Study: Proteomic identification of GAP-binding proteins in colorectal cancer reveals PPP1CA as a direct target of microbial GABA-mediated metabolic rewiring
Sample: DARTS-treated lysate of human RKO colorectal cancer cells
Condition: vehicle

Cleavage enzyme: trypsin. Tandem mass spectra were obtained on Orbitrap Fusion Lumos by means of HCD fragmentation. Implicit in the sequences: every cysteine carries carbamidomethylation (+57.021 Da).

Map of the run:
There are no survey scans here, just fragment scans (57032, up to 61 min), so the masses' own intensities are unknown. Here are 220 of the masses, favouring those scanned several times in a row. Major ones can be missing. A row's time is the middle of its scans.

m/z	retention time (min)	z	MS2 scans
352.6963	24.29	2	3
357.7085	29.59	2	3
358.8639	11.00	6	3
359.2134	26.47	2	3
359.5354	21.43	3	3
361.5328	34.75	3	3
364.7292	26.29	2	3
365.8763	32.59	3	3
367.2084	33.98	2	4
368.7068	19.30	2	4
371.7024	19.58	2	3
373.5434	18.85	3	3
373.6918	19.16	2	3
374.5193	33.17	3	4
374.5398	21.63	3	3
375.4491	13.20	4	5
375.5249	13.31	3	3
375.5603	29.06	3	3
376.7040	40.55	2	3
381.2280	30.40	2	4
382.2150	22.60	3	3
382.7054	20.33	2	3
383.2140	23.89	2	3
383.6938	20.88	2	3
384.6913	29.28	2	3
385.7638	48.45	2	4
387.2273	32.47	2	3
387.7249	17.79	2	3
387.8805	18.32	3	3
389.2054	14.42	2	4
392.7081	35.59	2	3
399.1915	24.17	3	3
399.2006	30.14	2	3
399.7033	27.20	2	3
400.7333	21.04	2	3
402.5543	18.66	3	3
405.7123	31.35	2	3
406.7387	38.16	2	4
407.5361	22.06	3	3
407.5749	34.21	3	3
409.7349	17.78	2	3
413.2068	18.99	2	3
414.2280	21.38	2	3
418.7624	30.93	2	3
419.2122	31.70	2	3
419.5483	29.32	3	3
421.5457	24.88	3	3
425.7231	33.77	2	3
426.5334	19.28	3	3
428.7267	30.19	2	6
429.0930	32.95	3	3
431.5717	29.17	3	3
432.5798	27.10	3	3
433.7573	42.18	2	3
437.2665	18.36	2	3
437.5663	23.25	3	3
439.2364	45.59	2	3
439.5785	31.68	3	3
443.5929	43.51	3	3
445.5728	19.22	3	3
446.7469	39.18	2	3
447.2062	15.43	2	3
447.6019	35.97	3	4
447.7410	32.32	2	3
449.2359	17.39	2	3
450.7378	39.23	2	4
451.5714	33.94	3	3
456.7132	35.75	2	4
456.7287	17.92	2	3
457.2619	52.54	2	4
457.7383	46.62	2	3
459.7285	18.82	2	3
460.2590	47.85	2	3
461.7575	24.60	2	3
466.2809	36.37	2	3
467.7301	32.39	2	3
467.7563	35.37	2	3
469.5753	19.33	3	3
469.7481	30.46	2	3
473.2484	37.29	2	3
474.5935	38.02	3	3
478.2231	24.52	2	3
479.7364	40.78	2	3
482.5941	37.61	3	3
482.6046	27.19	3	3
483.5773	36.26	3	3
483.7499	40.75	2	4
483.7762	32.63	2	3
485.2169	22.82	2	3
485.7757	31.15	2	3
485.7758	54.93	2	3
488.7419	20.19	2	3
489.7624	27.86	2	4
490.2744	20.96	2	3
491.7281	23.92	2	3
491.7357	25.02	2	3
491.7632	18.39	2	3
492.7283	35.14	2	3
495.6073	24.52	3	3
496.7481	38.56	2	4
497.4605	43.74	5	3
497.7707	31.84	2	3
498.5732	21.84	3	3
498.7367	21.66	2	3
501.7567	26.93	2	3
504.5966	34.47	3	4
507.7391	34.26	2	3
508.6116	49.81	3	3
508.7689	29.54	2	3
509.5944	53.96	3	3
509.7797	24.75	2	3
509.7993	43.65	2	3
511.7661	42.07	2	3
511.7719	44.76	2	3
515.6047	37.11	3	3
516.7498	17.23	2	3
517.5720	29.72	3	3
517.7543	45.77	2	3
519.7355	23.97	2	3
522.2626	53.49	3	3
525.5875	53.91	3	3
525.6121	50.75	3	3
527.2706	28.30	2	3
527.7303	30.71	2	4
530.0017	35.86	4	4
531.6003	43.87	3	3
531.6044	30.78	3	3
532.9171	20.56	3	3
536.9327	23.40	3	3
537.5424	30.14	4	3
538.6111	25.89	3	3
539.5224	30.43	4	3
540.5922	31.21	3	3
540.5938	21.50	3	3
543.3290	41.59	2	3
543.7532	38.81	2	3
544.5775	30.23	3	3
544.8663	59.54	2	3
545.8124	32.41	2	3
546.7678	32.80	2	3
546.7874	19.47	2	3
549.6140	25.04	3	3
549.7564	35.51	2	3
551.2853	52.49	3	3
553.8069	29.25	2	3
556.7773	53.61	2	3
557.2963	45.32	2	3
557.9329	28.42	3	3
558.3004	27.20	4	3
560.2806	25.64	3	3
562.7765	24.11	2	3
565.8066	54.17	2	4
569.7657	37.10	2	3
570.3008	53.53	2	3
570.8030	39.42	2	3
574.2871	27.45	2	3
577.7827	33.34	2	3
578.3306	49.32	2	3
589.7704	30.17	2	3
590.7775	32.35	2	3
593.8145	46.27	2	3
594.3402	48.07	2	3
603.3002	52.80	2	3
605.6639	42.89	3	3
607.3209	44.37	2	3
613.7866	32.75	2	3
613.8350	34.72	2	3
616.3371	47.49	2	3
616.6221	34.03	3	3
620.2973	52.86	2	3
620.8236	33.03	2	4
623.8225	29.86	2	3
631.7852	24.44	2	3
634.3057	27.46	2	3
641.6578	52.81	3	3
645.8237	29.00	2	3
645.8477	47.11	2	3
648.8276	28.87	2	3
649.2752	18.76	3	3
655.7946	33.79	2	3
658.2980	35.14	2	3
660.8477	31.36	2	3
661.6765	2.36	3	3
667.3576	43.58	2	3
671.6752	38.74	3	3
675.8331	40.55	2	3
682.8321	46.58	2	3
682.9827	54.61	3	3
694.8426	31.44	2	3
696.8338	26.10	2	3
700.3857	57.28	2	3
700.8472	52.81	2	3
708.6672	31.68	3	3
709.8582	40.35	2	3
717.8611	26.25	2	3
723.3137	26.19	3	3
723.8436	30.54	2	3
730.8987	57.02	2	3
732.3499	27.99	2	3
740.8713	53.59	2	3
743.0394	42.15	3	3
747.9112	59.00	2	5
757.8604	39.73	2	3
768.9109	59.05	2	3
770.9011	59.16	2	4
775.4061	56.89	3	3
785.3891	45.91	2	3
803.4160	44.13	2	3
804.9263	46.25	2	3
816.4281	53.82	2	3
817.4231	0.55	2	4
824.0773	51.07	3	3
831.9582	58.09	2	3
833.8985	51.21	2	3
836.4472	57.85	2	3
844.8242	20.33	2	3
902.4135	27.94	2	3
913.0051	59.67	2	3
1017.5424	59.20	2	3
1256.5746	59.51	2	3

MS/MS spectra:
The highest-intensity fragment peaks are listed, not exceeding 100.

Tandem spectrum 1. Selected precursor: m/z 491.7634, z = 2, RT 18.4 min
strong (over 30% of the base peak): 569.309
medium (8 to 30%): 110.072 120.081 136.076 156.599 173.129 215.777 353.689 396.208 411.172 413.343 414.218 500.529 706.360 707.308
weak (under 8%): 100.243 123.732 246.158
Peptide call: LYHPAPER
Estimated confidence: 0.85
Close rivals: none close
Peak annotations: imm(H) = 110.072, imm(Y) = 136.076, y6 2+ = 353.689, b3-H2O = 396.208, b3 = 414.218, y5 = 569.309, y6 = 706.360

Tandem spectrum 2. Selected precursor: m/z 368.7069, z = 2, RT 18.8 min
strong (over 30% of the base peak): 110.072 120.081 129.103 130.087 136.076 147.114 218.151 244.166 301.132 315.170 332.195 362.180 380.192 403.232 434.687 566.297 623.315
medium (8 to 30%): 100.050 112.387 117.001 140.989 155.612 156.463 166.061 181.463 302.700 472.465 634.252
Peptide call: LGYANAK
Estimated confidence: 0.99
Close rivals: none close
Peak annotations: y1-H2O = 129.103, y1-NH3 = 130.087, imm(Y) = 136.076, y1 = 147.114, y2 = 218.151, y3-NH3 = 315.170, y3 = 332.195, y4 = 403.232, y5 = 566.297, y6 = 623.315

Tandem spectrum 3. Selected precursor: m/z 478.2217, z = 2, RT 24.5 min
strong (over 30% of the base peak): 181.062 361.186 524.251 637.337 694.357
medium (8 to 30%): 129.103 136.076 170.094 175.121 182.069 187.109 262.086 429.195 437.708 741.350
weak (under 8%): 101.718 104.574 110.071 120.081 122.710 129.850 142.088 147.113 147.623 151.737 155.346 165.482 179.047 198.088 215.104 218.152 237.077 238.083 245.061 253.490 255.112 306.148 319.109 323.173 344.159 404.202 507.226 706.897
Peptide call: NM(ox)GLYGER
Estimated confidence: 0.99
Close rivals: none close
Peak annotations: imm(Y) = 136.076, y1 = 175.121, b2-CH4SO = 198.088, b2-NH3 = 245.061, b3-CH4SO = 255.112, b2 = 262.086, b3 = 319.109, y3-NH3 = 344.159, y3 = 361.186, y4-NH3 = 507.226, y4 = 524.251, y5 = 637.337, y6 = 694.357

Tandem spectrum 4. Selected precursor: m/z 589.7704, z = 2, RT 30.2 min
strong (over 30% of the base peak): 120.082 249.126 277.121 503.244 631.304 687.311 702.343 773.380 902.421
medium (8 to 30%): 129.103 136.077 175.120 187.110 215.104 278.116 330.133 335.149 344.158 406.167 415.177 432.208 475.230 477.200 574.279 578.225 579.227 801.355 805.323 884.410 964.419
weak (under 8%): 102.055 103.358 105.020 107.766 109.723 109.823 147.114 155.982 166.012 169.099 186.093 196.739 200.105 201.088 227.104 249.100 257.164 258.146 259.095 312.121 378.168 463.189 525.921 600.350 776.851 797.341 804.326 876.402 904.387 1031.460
Peptide call: FEEAAGAAPCR
Estimated confidence: 0.99
Close rivals: none close
Peak annotations: imm(E) = 102.055, imm(F) = 120.082, internal-AP = 169.099, y1 = 175.120, internal-AAG = 200.105, internal-EA = 201.088, a2 = 249.126, internal-EE = 259.095, b2 = 277.121, internal-EEA-H2O = 312.121, internal-EEA = 330.133, y2 = 335.149, a3 = 378.168, b3 = 406.167, y3-NH3 = 415.177, y3 = 432.208, b4 = 477.200, y4 = 503.244, y5 = 574.279, y6 = 631.304, y7 = 702.343, y8 = 773.380, y9-H2O = 884.410, y9 = 902.421, y10 = 1031.460

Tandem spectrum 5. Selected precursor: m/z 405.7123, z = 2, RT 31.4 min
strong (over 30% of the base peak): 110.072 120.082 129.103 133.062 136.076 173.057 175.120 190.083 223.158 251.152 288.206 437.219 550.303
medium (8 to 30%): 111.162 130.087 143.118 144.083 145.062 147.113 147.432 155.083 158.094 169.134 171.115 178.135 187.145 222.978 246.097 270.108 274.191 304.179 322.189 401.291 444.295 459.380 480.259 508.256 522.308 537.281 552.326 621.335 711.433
Peptide call: HIADLAGN
Estimated confidence: 0.99
Close rivals: none close
Peak annotations: imm(H) = 110.072, y1 = 133.062, y2-NH3 = 173.057, y2 = 190.083, a2 = 223.158, b2 = 251.152, b3-H2O = 304.179, b3 = 322.189, b4 = 437.219, a5 = 522.308, b5 = 550.303, b6 = 621.335

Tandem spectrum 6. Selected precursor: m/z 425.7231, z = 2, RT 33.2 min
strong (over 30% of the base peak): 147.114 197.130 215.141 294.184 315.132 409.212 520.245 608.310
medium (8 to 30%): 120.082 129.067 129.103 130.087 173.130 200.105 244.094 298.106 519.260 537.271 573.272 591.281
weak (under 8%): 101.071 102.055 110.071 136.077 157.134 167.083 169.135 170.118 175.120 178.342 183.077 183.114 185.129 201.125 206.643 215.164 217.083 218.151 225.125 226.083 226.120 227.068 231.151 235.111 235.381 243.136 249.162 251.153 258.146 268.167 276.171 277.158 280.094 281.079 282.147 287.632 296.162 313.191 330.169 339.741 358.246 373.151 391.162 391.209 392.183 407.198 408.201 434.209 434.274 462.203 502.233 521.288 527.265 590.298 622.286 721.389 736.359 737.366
Peptide call: EIAQDFK
Estimated confidence: 0.99
Close rivals: none close
Peak annotations: imm(Q) = 101.071, a1 = 102.055, imm(F) = 120.082, y1-H2O = 129.103, y1-NH3 = 130.087, y1 = 147.114, internal-IA-CO = 157.134, internal-IA = 185.129, internal-AQ = 200.105, a2 = 215.141, b2-H2O = 225.125, b2 = 243.136, internal-QD = 244.094, y2-H2O = 276.171, y2-NH3 = 277.158, y2 = 294.184, b3-H2O = 296.162, internal-IAQ = 313.191, internal-AQD = 315.132, internal-QDF = 391.162, y3-NH3 = 392.183, y3 = 409.212, internal-AQDF = 462.203, y4-H2O = 519.260, y4-NH3 = 520.245, y4 = 537.271, y5-H2O = 590.298, y5-NH3 = 591.281, y5 = 608.310, y6 = 721.389

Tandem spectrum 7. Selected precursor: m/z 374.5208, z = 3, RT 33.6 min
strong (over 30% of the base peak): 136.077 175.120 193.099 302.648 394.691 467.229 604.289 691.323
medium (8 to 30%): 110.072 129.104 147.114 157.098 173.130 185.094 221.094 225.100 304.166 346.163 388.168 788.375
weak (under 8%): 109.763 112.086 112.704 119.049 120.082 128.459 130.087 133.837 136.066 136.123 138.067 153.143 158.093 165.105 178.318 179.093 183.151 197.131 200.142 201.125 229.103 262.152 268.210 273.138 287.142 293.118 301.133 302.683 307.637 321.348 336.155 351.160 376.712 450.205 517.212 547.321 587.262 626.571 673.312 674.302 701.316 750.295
Peptide call: GYLPSHYER
Estimated confidence: 0.99
Close rivals: none close
Peak annotations: imm(H) = 110.072, imm(R-NH3) = 112.086, imm(Y) = 136.077, internal-PS-CO = 157.098, y1-NH3 = 158.093, y1 = 175.120, internal-PS = 185.094, a2 = 193.099, b2 = 221.094, internal-SH = 225.100, internal-HY-CO = 273.138, internal-YE = 293.118, internal-HY = 301.133, y4 2+ = 302.648, y2 = 304.166, y5 2+ = 346.163, internal-SHY = 388.168, y6 2+ = 394.691, y3-NH3 = 450.205, y3 = 467.229, internal-SHYE = 517.212, y4-NH3 = 587.262, y4 = 604.289, y5-H2O = 673.312, y5-NH3 = 674.302, y5 = 691.323, y6 = 788.375

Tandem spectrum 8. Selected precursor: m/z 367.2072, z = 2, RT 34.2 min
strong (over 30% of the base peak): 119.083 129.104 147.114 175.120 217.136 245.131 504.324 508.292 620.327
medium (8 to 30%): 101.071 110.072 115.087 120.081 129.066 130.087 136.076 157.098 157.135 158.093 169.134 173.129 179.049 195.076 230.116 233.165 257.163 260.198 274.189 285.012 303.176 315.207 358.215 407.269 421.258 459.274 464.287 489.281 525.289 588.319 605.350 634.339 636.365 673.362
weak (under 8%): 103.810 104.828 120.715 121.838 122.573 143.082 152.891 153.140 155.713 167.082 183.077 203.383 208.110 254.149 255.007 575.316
Peptide call: GAPSFVR
Estimated confidence: 0.98
Close rivals: none close
Peak annotations: a2 = 101.071, imm(F) = 120.081, b2 = 129.066, y1-NH3 = 158.093, y1 = 175.120, b3-H2O = 208.110, y2-NH3 = 257.163, y2 = 274.189, y5 2+ = 303.176, y3 = 421.258, y4 = 508.292, y5-NH3 = 588.319, y5 = 605.350

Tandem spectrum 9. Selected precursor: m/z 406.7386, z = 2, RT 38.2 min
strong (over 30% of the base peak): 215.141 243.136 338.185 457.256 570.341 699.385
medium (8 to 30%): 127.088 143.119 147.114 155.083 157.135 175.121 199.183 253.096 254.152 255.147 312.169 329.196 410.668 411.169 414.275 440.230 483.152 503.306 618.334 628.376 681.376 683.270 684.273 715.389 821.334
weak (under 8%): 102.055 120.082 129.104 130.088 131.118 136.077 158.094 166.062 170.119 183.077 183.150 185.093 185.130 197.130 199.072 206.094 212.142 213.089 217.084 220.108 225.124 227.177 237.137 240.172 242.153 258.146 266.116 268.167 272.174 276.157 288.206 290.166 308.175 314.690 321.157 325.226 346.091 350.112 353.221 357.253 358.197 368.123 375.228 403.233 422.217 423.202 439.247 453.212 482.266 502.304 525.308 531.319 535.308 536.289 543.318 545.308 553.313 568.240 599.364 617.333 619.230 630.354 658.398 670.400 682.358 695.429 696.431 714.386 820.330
Peptide call: LELQGPR
Estimated confidence: 0.98
Close rivals: none close
Peak annotations: imm(E) = 102.055, internal-GP-CO = 127.088, internal-GP = 155.083, y1-NH3 = 158.094, y1 = 175.121, a2 = 215.141, b2-H2O = 225.124, internal-LQ = 242.153, b2 = 243.136, y2-NH3 = 255.147, y2 = 272.174, y3-NH3 = 312.169, y3 = 329.196, y4-H2O = 439.247, y4-NH3 = 440.230, y4 = 457.256, y5-NH3 = 553.313, y5 = 570.341, y6-H2O = 681.376, y6-NH3 = 682.358, y6 = 699.385
Likely co-fragmented peptide: LIAVHDDDYR, charge 3, m/z 406.21; its peaks: b2 = 227.177, y2 = 338.185, y3 = 453.212, y4 = 568.240, y5 = 683.270, y6 = 820.330

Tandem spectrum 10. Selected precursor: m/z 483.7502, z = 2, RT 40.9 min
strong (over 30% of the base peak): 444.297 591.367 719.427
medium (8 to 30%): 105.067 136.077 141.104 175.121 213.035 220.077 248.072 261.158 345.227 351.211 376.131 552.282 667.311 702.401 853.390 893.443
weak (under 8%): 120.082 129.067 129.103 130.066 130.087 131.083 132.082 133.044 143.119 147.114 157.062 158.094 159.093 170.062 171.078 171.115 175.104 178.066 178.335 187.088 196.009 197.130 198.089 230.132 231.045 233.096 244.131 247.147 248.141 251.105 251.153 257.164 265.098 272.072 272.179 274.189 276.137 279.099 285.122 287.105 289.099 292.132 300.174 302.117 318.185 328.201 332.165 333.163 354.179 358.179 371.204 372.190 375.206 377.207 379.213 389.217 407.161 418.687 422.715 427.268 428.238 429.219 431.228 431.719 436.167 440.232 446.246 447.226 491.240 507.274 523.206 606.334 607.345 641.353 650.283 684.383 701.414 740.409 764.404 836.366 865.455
Peptide call: SCQFVAVR
Estimated confidence: 0.99
Close rivals: none close
Peak annotations: imm(F) = 120.082, imm(C(cam)) = 133.044, internal-VA-CO = 143.119, y1-NH3 = 158.094, internal-VA = 171.115, y1 = 175.121, a2 = 220.077, internal-FV = 247.147, b2 = 248.072, internal-QF-CO = 248.141, y2-NH3 = 257.164, y2 = 274.189, internal-QF = 276.137, internal-CQ = 289.099, internal-FVA = 318.185, y3-NH3 = 328.201, y3 = 345.227, internal-QFV = 375.206, b3 = 376.131, y4-NH3 = 427.268, y7-NH3 2+ = 431.719, internal-CQF = 436.167, y7 2+ = 440.232, y4 = 444.297, internal-QFVA = 446.246, b4 = 523.206, y5 = 591.367, y6-NH3 = 702.401, y6 = 719.427

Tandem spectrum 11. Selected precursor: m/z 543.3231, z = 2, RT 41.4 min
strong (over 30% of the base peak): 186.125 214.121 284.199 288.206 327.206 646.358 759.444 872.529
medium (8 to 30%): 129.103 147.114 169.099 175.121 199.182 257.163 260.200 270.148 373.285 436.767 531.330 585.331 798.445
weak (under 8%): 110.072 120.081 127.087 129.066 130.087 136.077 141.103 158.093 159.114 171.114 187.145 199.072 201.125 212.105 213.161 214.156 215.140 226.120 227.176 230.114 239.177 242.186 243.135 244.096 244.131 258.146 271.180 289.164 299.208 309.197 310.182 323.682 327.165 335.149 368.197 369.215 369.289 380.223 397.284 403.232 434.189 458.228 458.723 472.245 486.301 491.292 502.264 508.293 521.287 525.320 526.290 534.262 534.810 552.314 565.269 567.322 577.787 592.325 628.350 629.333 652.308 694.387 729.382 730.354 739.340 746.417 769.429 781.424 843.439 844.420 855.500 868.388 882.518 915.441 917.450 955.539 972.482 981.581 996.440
Peptide call: NVLIN(deam)KDIR
Estimated confidence: 0.99
Close rivals: none close
Peak annotations: y1-NH3 = 158.093, y1 = 175.121, a2 = 186.125, internal-LI-CO = 199.182, internal-VL = 213.161, b2 = 214.121, internal-LI = 227.176, internal-N(deam)K = 244.131, y4-H2O 2+ = 257.163, y2-NH3 = 271.180, y2 = 288.206, a3 = 299.208, b3-H2O = 309.197, b3-NH3 = 310.182, y5 2+ = 323.682, b3 = 327.206, y6 2+ = 380.223, y3 = 403.232, y7 2+ = 436.767, internal-IN(deam)KD = 472.245, y8 2+ = 486.301, y4 = 531.330, parent-NH3 2+ = 534.810, y5-H2O = 628.350, y5-NH3 = 629.333, y5 = 646.358, y6 = 759.444, b7-NH3 = 781.424, b7 = 798.445, y7-NH3 = 855.500, y7 = 872.529

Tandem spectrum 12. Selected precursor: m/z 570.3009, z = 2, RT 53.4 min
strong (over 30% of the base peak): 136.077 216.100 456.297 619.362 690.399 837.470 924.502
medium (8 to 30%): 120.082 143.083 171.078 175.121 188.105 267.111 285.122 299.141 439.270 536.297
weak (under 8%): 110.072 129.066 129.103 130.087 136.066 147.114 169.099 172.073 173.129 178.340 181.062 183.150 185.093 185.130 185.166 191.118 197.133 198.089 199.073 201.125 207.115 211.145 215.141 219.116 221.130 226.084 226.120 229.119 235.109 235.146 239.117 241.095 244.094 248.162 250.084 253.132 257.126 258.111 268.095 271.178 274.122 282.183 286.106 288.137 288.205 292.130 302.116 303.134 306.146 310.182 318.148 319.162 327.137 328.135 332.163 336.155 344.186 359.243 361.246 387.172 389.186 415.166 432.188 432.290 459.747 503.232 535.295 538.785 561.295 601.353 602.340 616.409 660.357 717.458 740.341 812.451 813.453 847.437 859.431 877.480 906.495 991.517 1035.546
Peptide call: NTSFAYPAIR
Estimated confidence: 0.99
Close rivals: none close
Peak annotations: imm(F) = 120.082, imm(Y) = 136.077, internal-PA = 169.099, y1 = 175.121, internal-AI = 185.130, a2 = 188.105, internal-FA-CO = 191.118, b2-H2O = 198.089, b2-NH3 = 199.073, internal-SF-CO = 207.115, b2 = 216.100, internal-FA = 219.116, internal-SF = 235.109, y2-NH3 = 271.178, internal-PAI = 282.183, b3-H2O = 285.122, b3-NH3 = 286.106, internal-SFA-H2O = 288.137, y2 = 288.205, b3 = 303.134, internal-SFA = 306.146, y5 2+ = 310.182, internal-AYP = 332.163, y3 = 359.243, b4-H2O = 432.188, y4-NH3 = 439.270, y4 = 456.297, b5-H2O = 503.232, parent-H2O 2+ = 561.295, y5-NH3 = 602.340, y5 = 619.362, y6 = 690.399, y7 = 837.470, y8-H2O = 906.495, y8 = 924.502

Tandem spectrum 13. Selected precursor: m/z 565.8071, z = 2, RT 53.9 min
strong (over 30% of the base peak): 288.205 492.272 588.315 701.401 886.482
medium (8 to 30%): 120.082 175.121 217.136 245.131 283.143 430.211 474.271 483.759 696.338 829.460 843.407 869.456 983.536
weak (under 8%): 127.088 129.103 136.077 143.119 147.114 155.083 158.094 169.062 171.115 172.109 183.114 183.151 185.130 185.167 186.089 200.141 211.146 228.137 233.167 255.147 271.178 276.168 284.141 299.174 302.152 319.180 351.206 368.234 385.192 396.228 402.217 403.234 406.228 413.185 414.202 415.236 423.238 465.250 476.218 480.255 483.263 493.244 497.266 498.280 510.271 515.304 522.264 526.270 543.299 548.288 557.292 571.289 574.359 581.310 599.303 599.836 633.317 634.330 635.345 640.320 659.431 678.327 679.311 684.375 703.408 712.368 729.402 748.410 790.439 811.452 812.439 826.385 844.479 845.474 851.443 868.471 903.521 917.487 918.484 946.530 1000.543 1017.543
Peptide call: FPGQLNADLR
Estimated confidence: 0.99
Close rivals: none close
Peak annotations: imm(F) = 120.082, internal-PG-CO = 127.088, internal-PG = 155.083, y1-NH3 = 158.094, y1 = 175.121, internal-GQ = 186.089, internal-LN-CO = 200.141, a2 = 217.136, internal-LN = 228.137, b2 = 245.131, y2-NH3 = 271.178, internal-PGQ = 283.143, b3-H2O = 284.141, y2 = 288.205, internal-GQL = 299.174, b3 = 302.152, y6 2+ = 351.206, internal-PGQL = 396.228, a4 = 402.217, y3 = 403.234, y7-H2O 2+ = 406.228, b4-NH3 = 413.185, internal-LNAD = 414.202, y7 2+ = 415.236, b4 = 430.211, y4 = 474.271, y9-H2O 2+ = 483.263, y9-NH3 2+ = 483.759, y9 2+ = 492.272, internal-PGQLN = 510.271, a5 = 515.304, b5-NH3 = 526.270, b5 = 543.299, parent-NH3 2+ = 557.292, y5-NH3 = 571.289, internal-PGQLNA = 581.310, y5 = 588.315, b6-NH3 = 640.320, y6-NH3 = 684.375, y6 = 701.401, y7-H2O = 811.452, y7-NH3 = 812.439, b8-NH3 = 826.385, y7 = 829.460, b8 = 843.407, y8-H2O = 868.471, y8-NH3 = 869.456, y8 = 886.482, y9 = 983.536

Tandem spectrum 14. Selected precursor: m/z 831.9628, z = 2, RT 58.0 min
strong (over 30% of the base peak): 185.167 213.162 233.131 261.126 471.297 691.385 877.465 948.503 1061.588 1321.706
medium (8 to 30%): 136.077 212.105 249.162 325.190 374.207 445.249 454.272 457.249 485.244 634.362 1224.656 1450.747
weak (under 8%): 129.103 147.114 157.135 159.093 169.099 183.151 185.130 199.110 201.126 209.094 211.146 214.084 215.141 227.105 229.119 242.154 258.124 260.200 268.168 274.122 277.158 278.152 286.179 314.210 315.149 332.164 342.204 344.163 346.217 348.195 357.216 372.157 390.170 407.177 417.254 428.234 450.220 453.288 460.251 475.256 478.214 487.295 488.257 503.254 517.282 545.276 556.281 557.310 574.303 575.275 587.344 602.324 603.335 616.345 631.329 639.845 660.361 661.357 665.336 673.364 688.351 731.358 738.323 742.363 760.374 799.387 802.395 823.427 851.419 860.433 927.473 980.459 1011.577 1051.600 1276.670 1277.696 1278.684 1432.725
Peptide call: IVEPYIAWGYPNLK
Estimated confidence: 0.90
Close rivals: none close
Peak annotations: y1-H2O = 129.103, imm(Y) = 136.077, y1 = 147.114, internal-IA-CO = 157.135, imm(W) = 159.093, internal-IA = 185.130, a2 = 185.167, internal-EP-CO = 199.110, internal-VE-CO = 201.126, internal-EP-H2O = 209.094, internal-PN = 212.105, b2 = 213.162, internal-EP = 227.105, internal-VE = 229.119, internal-PY-CO = 233.131, internal-YI-CO = 249.162, internal-AW = 258.124, y2 = 260.200, internal-PY = 261.126, internal-YI = 277.158, a3 = 314.210, internal-AWG = 315.149, internal-PNL = 325.190, b3 = 342.204, internal-YIA = 348.195, y3-NH3 = 357.216, internal-EPY-H2O = 372.157, internal-EPY = 390.170, internal-WGY = 407.177, internal-IAWG = 428.234, internal-PYIA = 445.249, y4-H2O = 453.288, y4-NH3 = 454.272, y4 = 471.297, internal-AWGY = 478.214, internal-YPNL = 488.257, internal-EPYI = 503.254, b5 = 602.324, internal-PYIAW = 631.329, y5 = 634.362, y11 2+ = 661.357, internal-PYIAWG = 688.351, y6 = 691.385, y7-NH3 = 860.433, y7 = 877.465, y8 = 948.503, y9 = 1061.588, y10 = 1224.656, y11 = 1321.706, y12 = 1450.747

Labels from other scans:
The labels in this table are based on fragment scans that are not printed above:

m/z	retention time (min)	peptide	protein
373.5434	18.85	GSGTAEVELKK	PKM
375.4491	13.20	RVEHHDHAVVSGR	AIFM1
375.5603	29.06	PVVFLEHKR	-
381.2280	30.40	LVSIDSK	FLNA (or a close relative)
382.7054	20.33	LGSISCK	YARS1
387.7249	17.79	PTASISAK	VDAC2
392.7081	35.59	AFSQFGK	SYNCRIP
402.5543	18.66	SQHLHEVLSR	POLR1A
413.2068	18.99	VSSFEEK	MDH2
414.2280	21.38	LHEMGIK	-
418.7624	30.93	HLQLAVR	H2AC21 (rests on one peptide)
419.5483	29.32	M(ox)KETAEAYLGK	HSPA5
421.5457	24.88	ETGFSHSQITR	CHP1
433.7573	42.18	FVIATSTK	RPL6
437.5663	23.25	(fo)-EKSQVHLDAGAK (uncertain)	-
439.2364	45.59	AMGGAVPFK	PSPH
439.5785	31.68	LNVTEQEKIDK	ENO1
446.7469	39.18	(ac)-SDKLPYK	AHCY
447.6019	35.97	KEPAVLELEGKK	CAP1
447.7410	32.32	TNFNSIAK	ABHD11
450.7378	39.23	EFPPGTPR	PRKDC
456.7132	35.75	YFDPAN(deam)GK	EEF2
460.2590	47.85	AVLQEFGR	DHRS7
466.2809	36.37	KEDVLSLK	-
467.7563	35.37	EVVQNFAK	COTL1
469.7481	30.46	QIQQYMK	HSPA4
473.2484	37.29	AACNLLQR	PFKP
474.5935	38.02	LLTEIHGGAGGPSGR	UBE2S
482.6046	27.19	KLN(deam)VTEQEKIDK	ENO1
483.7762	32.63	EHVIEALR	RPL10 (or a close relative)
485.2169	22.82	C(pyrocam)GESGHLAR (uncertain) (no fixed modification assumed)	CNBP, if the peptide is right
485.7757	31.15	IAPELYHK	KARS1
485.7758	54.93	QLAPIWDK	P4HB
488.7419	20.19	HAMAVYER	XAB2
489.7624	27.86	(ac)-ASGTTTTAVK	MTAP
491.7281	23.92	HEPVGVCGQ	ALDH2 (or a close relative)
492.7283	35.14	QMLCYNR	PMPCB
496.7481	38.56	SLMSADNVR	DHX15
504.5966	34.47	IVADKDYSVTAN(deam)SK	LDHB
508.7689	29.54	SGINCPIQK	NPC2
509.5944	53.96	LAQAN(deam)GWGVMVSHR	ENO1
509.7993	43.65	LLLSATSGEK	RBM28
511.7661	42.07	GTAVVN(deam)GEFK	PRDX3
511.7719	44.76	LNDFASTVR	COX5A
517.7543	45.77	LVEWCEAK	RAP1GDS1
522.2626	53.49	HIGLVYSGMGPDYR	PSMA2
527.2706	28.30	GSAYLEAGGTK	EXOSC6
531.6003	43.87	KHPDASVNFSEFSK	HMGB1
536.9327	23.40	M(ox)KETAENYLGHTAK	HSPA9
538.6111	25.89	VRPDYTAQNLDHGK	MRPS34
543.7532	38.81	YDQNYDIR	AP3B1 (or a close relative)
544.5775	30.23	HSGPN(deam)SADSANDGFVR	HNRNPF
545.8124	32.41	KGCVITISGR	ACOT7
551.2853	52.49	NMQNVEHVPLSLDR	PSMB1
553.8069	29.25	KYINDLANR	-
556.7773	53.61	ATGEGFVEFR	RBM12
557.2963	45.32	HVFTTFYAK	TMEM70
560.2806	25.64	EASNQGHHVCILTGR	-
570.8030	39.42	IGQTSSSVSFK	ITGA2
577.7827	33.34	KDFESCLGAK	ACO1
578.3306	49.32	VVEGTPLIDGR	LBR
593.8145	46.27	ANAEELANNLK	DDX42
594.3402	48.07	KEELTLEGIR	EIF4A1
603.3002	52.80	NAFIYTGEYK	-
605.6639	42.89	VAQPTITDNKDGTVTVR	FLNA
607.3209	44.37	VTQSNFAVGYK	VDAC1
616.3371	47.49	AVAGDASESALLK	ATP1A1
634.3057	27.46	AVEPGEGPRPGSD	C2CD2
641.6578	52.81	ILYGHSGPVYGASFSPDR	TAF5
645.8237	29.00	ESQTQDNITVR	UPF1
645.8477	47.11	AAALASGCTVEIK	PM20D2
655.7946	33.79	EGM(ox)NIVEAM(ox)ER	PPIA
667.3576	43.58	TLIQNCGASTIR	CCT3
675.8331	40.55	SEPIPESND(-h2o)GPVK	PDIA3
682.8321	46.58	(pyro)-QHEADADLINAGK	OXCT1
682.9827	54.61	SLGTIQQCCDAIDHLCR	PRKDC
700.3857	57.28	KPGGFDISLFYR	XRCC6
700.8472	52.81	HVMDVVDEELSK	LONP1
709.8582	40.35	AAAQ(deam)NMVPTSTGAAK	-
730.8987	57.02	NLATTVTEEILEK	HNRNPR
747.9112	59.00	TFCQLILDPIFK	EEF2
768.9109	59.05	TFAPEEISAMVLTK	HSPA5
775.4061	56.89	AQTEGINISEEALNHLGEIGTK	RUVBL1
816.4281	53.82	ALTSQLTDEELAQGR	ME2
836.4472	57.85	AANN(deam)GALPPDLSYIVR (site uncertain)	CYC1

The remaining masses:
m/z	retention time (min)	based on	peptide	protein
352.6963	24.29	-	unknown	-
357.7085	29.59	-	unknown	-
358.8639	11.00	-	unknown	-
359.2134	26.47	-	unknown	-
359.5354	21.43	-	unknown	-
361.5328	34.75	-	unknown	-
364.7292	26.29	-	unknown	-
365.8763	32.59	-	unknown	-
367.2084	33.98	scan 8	GAPSFVR	EIF2A
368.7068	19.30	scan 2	LGYANAK	EIF2S3 (or a close relative)
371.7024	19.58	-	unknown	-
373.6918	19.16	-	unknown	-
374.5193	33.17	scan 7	GYLPSHYER	PRPF8
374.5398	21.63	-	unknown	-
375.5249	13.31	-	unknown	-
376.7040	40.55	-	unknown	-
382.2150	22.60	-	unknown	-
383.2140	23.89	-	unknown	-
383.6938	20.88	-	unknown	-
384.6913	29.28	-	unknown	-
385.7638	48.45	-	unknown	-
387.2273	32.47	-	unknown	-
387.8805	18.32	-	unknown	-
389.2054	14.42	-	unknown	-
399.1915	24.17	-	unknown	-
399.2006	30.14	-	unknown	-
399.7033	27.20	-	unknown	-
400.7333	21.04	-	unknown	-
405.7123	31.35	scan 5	HIADLAGN	ENO1 (or a close relative)
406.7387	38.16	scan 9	LELQGPR	NCL (or a close relative)
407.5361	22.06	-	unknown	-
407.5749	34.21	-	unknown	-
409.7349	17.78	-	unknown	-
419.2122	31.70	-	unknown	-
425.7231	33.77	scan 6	EIAQDFK	H3C1 (or a close relative)
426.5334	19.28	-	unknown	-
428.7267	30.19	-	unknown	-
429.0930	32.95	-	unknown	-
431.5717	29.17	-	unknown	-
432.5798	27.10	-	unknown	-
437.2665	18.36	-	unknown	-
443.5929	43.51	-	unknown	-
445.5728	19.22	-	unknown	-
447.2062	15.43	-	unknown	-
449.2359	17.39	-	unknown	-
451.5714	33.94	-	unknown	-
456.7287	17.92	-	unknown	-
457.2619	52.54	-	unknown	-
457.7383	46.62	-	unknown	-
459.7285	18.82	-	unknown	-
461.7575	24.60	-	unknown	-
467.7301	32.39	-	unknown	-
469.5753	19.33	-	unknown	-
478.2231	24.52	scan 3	NM(ox)GLYGER	GOT2
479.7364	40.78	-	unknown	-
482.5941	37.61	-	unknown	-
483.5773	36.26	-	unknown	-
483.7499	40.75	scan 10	SCQFVAVR	EPRS1
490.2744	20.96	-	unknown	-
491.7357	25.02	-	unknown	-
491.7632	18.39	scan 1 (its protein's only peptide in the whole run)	LYHPAPER	C8orf82 (rests on one peptide)
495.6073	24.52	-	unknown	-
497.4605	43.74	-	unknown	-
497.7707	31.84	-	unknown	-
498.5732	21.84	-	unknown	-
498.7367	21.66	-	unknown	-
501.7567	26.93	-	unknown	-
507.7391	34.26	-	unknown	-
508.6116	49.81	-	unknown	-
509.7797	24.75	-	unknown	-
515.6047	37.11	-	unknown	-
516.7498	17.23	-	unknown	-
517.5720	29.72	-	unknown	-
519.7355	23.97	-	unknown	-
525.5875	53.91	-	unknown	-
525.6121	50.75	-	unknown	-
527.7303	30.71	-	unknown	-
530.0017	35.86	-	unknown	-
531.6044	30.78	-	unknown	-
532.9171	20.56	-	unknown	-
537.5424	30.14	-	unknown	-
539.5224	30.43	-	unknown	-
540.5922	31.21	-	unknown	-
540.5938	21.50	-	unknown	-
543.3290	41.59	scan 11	NVLIN(deam)KDIR	CALR
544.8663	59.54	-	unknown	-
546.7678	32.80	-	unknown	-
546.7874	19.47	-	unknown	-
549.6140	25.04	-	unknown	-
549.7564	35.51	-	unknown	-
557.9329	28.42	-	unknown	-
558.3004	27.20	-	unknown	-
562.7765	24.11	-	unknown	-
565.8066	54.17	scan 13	FPGQLNADLR	TUBB4B (or a close relative)
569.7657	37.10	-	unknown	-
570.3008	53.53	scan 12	NTSFAYPAIR	DAP3
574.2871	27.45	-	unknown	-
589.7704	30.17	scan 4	FEEAAGAAPCR	TBL2
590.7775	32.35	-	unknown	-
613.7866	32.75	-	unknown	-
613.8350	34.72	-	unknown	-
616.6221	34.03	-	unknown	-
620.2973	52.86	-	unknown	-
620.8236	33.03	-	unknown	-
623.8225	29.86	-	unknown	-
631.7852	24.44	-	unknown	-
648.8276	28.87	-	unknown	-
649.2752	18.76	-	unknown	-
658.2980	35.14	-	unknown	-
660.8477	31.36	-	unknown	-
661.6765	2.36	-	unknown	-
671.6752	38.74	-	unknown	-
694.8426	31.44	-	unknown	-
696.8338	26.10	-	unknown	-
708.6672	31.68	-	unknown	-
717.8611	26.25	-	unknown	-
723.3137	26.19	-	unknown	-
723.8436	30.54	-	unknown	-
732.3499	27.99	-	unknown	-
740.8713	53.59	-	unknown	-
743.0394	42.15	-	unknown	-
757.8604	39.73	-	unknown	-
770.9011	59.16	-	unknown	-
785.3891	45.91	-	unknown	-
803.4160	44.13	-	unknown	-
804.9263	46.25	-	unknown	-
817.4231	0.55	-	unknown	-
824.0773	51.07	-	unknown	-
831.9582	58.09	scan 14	IVEPYIAWGYPNLK	RPL7
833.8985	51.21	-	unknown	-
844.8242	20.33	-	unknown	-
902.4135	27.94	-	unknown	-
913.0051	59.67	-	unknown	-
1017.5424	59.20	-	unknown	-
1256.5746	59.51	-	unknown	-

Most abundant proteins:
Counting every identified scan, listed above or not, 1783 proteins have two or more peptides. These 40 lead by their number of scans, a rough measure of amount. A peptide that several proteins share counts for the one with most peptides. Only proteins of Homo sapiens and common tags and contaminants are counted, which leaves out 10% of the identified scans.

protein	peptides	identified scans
Filamin-A (FLNA, P21333)	82	104
Actin, cytoplasmic 2 (ACTG1, P63261) (or a close relative)	46	98
DNA-dependent protein kinase catalytic subunit (PRKDC, P78527)	74	86
Heat shock protein HSP 90-beta (HSP90AB1, P08238)	56	74
Protein disulfide-isomerase A3 (PDIA3, P30101)	50	71
Myosin-9 (MYH9, P35579)	59	70
Endoplasmic reticulum chaperone BiP (HSPA5, P11021)	49	70
Fatty acid synthase (FASN, P49327)	57	69
Stress-70 protein, mitochondrial (HSPA9, P38646)	46	66
Elongation factor 2 (EEF2, P13639)	37	65
Alpha-enolase (ENO1, P06733)	37	64
Pyruvate kinase PKM (PKM, P14618)	43	63
Clathrin heavy chain 1 (CLTC, Q00610)	50	60
Plectin (PLEC, Q15149)	56	59
Alpha-actinin-4 (ACTN4, O43707)	43	58
Heat shock cognate 71 kDa protein (HSPA8, P11142)	39	58
Glyceraldehyde-3-phosphate dehydrogenase (GAPDH, P04406)	29	56
Filamin-B (FLNB, O75369)	42	54
Cytoplasmic dynein 1 heavy chain 1 (DYNC1H1, Q14204)	46	50
Aspartate aminotransferase, mitochondrial (GOT2, P00505)	28	44
Fructose-bisphosphate aldolase A (ALDOA, P04075)	26	42
Protein disulfide-isomerase A4 (PDIA4, P13667)	31	40
Albumin (ALB, P02769, Bos taurus), a common contaminant	33	37
Protein disulfide-isomerase (P4HB, P07237)	31	36
Sodium/potassium-transporting ATPase subunit alpha-1 (ATP1A1, P05023)	30	36
X-ray repair cross-complementing protein 6 (XRCC6, P12956)	27	36
Glucose-6-phosphate isomerase (GPI, P06744)	25	36
Plastin-2 (LCP1, P13796)	25	35
Phosphoglycerate kinase 1 (PGK1, P00558)	24	35
L-lactate dehydrogenase B chain (LDHB, P07195)	19	35
Spectrin alpha chain, non-erythrocytic 1 (SPTAN1, Q13813)	30	34
Calreticulin (CALR, P27797)	26	34
Alpha-actinin-1 (ACTN1, P12814)	26	34
Transitional endoplasmic reticulum ATPase (VCP, P55072)	27	33
Valine--tRNA ligase (VARS1, P26640)	26	32
Trifunctional enzyme subunit alpha, mitochondrial (HADHA, P40939)	24	32
Serine hydroxymethyltransferase, mitochondrial (SHMT2, P34897)	24	32
Triosephosphate isomerase (TPI1, P60174)	19	32
Pre-mRNA-processing-splicing factor 8 (PRPF8, Q6P2Q9)	29	31
ATP-citrate synthase (ACLY, P53396)	28	31